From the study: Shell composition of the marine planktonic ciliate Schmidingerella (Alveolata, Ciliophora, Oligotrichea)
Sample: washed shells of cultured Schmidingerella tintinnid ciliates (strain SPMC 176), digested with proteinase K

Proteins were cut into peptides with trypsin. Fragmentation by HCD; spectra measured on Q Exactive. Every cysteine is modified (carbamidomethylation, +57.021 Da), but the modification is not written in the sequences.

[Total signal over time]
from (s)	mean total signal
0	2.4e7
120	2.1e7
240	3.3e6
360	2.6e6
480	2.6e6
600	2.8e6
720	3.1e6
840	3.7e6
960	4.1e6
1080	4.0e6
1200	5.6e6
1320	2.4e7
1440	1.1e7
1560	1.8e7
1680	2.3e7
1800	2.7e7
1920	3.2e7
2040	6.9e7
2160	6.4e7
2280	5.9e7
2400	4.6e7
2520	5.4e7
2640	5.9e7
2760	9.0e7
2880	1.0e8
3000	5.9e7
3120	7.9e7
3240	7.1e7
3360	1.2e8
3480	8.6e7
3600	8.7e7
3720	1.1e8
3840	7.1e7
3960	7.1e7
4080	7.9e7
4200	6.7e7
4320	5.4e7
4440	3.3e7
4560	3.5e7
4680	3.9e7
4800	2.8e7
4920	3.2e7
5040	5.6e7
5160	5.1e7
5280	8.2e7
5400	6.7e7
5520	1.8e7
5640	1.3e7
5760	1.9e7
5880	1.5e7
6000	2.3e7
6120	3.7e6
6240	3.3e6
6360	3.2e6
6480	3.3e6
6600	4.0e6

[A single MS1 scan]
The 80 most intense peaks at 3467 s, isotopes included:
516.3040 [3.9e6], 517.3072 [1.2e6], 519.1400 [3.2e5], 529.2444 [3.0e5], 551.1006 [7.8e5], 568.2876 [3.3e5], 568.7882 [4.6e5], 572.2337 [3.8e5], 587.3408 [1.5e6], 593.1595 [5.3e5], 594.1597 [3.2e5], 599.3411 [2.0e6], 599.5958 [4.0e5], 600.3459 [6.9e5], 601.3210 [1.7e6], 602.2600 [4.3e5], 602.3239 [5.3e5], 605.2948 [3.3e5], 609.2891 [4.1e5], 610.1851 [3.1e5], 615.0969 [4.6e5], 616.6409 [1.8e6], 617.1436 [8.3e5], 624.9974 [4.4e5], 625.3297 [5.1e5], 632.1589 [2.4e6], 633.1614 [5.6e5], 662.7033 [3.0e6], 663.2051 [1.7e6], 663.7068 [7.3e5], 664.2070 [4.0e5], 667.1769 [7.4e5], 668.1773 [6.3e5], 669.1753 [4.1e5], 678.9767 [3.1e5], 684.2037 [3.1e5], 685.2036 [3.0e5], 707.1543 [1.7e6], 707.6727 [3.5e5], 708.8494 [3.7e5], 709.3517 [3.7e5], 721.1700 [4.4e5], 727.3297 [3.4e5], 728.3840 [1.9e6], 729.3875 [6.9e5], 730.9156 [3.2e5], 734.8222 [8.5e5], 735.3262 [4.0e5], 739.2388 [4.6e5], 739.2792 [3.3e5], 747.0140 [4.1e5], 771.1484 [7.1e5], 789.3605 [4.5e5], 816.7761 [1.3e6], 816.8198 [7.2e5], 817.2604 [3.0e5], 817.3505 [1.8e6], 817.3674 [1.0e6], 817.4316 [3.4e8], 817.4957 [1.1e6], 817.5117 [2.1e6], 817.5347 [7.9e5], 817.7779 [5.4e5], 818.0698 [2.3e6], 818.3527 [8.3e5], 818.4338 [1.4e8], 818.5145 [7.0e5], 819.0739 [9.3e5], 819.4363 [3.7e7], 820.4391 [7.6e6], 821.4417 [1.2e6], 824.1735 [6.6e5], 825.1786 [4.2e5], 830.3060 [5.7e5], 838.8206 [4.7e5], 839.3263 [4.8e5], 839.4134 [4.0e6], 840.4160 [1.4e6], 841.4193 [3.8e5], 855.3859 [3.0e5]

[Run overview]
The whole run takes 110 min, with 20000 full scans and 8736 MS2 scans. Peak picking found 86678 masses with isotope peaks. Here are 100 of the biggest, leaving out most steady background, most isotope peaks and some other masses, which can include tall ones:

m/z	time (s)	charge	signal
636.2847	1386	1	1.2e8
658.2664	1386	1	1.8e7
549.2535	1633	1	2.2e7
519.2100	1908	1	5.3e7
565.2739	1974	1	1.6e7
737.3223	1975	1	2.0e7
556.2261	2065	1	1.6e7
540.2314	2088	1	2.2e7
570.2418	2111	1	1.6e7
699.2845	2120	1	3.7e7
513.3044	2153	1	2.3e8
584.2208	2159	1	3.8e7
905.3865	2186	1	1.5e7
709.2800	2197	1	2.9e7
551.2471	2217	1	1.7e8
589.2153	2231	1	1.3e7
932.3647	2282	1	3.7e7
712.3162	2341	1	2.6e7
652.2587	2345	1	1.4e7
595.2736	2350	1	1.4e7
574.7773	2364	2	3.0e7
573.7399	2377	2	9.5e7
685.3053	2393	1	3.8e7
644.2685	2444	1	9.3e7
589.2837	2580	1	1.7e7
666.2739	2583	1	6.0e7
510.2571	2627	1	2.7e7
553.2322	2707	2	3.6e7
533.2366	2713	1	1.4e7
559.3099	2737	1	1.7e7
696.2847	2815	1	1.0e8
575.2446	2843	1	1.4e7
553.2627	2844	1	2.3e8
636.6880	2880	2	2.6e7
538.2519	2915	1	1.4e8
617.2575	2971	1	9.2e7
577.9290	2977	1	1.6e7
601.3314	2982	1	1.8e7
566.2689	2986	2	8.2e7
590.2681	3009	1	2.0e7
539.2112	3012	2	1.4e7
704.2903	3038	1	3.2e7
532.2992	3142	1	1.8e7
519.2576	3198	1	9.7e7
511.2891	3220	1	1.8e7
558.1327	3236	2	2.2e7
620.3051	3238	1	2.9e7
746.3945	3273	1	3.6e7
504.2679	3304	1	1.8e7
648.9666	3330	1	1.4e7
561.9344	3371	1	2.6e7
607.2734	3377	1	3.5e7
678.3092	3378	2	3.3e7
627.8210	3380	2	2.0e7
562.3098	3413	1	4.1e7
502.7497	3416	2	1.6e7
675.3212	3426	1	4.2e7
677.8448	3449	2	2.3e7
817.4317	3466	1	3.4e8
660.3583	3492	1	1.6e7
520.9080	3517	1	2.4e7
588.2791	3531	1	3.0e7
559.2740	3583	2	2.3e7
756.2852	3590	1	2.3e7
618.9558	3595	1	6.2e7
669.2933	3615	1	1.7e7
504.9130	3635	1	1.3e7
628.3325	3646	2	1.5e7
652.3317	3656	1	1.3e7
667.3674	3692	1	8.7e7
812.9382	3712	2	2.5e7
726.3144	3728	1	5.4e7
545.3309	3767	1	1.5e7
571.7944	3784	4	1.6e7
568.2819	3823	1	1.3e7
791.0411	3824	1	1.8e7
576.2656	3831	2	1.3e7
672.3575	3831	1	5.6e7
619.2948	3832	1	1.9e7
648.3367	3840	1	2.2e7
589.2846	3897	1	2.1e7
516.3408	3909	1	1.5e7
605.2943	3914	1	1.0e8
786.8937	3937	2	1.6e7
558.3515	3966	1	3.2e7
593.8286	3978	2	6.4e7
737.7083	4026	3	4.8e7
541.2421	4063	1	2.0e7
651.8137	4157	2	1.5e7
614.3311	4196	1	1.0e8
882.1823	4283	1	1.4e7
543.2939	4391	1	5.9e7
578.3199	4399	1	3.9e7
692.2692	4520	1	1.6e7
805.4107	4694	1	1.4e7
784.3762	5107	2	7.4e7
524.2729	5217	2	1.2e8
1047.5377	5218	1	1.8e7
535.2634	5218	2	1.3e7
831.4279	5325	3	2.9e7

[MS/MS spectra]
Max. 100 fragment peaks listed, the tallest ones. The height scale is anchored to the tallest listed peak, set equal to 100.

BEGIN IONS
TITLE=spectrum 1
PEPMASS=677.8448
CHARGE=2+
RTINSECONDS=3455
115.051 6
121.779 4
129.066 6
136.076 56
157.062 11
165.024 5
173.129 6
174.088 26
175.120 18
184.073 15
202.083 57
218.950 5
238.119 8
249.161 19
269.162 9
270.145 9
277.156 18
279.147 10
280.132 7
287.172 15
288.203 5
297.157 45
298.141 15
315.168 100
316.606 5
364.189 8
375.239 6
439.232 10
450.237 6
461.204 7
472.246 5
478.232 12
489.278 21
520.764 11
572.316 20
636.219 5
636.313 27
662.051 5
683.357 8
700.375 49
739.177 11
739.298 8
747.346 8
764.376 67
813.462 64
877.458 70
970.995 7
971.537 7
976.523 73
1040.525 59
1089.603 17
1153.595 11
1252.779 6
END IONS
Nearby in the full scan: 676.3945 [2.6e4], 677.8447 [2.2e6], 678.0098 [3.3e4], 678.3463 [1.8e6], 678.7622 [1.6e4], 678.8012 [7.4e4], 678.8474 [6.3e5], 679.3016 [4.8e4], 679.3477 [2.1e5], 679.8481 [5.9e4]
ID: NSLYLQM(+15.99)NSLR, high
Fragment ions:
ion	m/z
y1	175.12
y2	288.20
y3	375.24
y4	489.28
y5	636.31
y6	764.38
y7	877.46
y7++	439.23
y8	1040.53
y8++	520.76
y9	1153.60
b2	202.08
b3	315.17
b4	478.23
y4-NH3	472.25
y5-CH4SO	572.32
y6-CH4SO	700.38
y6-NH3	747.35
y7-CH4SO	813.46
y8-CH4SO	976.52
y9-CH4SO	1089.60
b2-H2O	184.07
b3-H2O	297.16
b3-NH3	298.14
b4-NH3	461.20
a2	174.09
a3	287.17
a4	450.24
internal LY-CO	249.16
internal LY	277.16
internal SLY	364.19
imm(Y)	136.08

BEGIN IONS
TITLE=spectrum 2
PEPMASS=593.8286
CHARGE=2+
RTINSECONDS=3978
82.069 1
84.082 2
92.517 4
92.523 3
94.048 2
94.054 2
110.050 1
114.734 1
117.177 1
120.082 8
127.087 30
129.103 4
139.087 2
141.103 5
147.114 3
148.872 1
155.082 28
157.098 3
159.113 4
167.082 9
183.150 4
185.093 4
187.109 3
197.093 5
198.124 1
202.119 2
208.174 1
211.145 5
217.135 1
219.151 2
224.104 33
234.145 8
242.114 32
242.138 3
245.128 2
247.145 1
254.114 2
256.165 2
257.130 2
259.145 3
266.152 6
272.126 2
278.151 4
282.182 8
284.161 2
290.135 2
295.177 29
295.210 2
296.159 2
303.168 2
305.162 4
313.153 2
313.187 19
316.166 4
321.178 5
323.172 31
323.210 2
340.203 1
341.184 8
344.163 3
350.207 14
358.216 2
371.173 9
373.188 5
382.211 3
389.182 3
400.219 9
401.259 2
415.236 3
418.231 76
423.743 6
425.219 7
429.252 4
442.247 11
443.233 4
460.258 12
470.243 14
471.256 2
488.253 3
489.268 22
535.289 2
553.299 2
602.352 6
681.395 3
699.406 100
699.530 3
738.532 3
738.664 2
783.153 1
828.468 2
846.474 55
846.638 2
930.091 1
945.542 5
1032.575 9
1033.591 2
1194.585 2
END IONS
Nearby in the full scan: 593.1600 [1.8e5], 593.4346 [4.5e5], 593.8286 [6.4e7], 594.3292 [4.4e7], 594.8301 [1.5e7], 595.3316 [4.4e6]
ID: GPSVFPLAPSSK, high
Fragment ions:
ion	m/z
y1	147.11
y2	234.15
y3	321.18
y4	418.23
y5	489.27
y6	602.35
y7	699.41
y7++	350.21
y8	846.47
y8++	423.74
y9	945.54
y10	1032.58
b2	155.08
b3	242.11
b4	341.18
b5	488.25
y1-H2O	129.10
y3-H2O	303.17
y4-H2O	400.22
y5-H2O	471.26
y7-H2O	681.40
y8-H2O	828.47
b3-H2O	224.10
b4-H2O	323.17
b5-H2O	470.24
a2	127.09
a4	313.19
a5	460.26
internal PS-CO	157.10
internal SV-CO	159.11
internal PS-H2O	167.08
internal PL-CO	183.15
internal PS	185.09
internal SV	187.11
internal PL	211.15
internal FP-CO	217.14
internal VF-CO	219.15
internal FP	245.13
internal VF	247.15
internal PSS-H2O	254.11
internal PSV-H2O	266.15
internal PSS	272.13
internal PLA	282.18
internal PSV	284.16
internal FPL	358.22
internal FPLA	429.25
internal PLAPSS	553.30
imm(K-NH3)	84.08
imm(F)	120.08

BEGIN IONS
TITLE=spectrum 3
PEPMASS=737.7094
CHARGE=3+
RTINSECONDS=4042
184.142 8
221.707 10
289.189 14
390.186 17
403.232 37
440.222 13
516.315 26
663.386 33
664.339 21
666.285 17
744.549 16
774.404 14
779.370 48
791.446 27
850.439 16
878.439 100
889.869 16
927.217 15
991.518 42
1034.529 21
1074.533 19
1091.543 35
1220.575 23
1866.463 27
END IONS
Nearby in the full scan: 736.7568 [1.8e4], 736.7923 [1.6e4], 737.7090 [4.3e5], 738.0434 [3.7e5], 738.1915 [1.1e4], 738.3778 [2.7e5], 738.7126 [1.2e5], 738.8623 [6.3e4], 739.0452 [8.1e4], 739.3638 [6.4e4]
ID: LGEHNIDVLEGNEQFINAAK, high
Fragment ions:
ion	m/z
y3	289.19
y4	403.23
y5	516.32
y6	663.39
y7	791.45
y9	1034.53
y10	1091.54
y11	1220.58
y14++	774.40
b6	664.34
b7	779.37
b7++	390.19
b8	878.44
b9	991.52
y10-NH3	1074.53
a8	850.44

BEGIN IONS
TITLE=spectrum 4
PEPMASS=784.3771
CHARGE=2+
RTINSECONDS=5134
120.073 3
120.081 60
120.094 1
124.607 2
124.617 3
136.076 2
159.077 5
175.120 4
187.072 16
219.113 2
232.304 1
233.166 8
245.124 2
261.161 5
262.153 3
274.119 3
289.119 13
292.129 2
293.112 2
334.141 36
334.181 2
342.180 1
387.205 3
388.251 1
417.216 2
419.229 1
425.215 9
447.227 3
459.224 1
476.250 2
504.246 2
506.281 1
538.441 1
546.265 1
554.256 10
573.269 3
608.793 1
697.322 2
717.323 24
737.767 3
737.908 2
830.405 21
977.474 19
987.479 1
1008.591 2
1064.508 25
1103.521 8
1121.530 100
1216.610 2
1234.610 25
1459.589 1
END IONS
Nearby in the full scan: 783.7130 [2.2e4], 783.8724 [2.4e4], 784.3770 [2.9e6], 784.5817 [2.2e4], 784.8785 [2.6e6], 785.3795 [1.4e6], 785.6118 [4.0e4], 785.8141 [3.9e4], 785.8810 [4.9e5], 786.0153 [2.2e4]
ID: DAFLGSFLYEYSR, high
Fragment ions:
ion	m/z
y1	175.12
y2	262.15
y3	425.22
y4	554.26
y5	717.32
y6	830.41
y7	977.47
y8	1064.51
y9	1121.53
y10	1234.61
b2	187.07
b3	334.14
b4	447.23
b5	504.25
y2-NH3	245.12
y9-H2O	1103.52
y10-H2O	1216.61
b6-H2O	573.27
a2	159.08
a4	419.23
a5	476.25
internal AF	219.11
internal FL-CO	233.17
internal FL	261.16
internal GSF-H2O	274.12
internal GSF	292.13
internal YE	293.11
imm(F)	120.08
imm(Y)	136.08

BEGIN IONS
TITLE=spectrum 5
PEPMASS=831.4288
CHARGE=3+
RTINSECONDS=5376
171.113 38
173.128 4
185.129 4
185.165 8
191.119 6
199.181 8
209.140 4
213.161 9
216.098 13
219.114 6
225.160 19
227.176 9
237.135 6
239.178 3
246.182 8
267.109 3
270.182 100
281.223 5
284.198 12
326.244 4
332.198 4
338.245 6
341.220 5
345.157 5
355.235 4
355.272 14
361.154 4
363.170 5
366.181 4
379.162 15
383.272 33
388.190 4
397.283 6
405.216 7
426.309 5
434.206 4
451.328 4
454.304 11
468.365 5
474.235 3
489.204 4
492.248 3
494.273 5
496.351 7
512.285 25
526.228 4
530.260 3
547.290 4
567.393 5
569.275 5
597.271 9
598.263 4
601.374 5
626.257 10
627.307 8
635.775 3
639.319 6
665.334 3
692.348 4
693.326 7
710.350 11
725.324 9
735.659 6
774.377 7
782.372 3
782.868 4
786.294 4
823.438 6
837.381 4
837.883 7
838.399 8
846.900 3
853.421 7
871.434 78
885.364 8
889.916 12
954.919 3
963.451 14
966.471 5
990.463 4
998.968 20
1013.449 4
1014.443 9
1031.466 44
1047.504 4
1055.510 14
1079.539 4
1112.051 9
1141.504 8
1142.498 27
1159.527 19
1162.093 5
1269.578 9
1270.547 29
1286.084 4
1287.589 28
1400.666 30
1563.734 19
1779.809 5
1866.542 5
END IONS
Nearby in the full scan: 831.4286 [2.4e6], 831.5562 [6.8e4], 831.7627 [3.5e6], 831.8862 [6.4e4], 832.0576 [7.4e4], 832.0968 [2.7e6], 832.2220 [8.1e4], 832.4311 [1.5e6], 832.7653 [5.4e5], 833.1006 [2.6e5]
ID: GLVLIAFSQYLQQCPFDEHVK, high
Fragment ions:
ion	m/z
y2	246.18
y4	512.29
y5	627.31
y6	774.38
y7	871.43
y8	1031.47
y9	1159.53
y10	1287.59
y11	1400.67
y12	1563.73
y12++	782.37
y14++	889.92
y15++	963.45
y16++	998.97
y17++	1055.51
y18++	1112.05
b2	171.11
b3	270.18
b5	496.35
b6	567.39
y4-H2O	494.27
y7-H2O	853.42
y8-H2O	1013.45
y8-NH3	1014.44
y9-H2O	1141.50
y9-NH3	1142.50
y10-H2O	1269.58
y10-NH3	1270.55
y13-NH3++	837.88
y16-NH3++	990.46
internal IA	185.13
internal LV-CO	185.17
internal AF-CO	191.12
internal LI-CO	199.18
internal HV-CO	209.14
internal LV	213.16
internal SQ	216.10
internal AF	219.11
internal LI	227.18
internal HV	237.14
internal EH	267.11
internal LVL	326.24
internal IAF	332.20
internal FSQ-H2O	345.16
internal SQY-H2O	361.15
internal FSQ	363.17
internal EHV	366.18
internal SQY	379.16
internal VLIA	397.28
internal QYL	405.22
internal AFSQ	434.21
internal SQYL	492.25
internal PFDEH	626.26
internal PFDEHV	725.32
y12++ M+1	782.87

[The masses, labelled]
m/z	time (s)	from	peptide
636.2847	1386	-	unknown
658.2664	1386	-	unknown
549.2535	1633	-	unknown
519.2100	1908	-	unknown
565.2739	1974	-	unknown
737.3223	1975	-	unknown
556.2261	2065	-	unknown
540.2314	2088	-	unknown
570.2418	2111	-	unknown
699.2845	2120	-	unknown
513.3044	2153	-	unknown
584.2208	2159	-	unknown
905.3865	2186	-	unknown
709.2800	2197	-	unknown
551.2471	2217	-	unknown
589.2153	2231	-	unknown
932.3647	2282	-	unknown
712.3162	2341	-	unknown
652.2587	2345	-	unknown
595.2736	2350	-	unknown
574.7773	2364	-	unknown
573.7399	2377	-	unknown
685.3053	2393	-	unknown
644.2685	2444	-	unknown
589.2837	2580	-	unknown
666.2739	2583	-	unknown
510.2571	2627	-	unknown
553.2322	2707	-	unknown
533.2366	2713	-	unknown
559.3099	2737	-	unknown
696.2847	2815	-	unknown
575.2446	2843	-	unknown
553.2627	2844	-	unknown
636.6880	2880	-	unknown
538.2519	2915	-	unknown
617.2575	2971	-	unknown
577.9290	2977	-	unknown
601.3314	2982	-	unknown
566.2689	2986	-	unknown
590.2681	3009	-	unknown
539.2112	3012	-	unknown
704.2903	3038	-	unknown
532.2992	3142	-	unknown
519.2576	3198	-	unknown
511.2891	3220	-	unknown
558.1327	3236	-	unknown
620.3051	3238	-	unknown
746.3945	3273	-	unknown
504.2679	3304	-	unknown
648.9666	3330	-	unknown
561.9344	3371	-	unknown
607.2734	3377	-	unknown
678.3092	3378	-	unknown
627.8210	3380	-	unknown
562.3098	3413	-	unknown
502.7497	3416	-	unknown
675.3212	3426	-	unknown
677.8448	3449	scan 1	NSLYLQM(+15.99)NSLR
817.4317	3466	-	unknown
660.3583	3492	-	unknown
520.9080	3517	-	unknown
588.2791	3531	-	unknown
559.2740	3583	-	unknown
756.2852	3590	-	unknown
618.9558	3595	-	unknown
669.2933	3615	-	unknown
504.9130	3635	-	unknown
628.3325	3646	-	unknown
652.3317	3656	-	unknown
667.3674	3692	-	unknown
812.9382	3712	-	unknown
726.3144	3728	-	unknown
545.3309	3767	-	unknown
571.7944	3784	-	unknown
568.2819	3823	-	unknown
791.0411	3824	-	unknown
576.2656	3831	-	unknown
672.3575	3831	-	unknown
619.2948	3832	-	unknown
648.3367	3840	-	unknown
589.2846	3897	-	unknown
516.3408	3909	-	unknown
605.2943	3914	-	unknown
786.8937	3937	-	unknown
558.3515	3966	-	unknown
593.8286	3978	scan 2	GPSVFPLAPSSK
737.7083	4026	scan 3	LGEHNIDVLEGNEQFINAAK
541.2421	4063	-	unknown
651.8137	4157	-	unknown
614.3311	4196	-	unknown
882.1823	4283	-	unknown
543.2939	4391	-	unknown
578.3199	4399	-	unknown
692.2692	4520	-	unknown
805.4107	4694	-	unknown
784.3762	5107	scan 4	DAFLGSFLYEYSR
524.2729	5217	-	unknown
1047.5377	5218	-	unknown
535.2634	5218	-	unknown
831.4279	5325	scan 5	GLVLIAFSQYLQQCPFDEHVK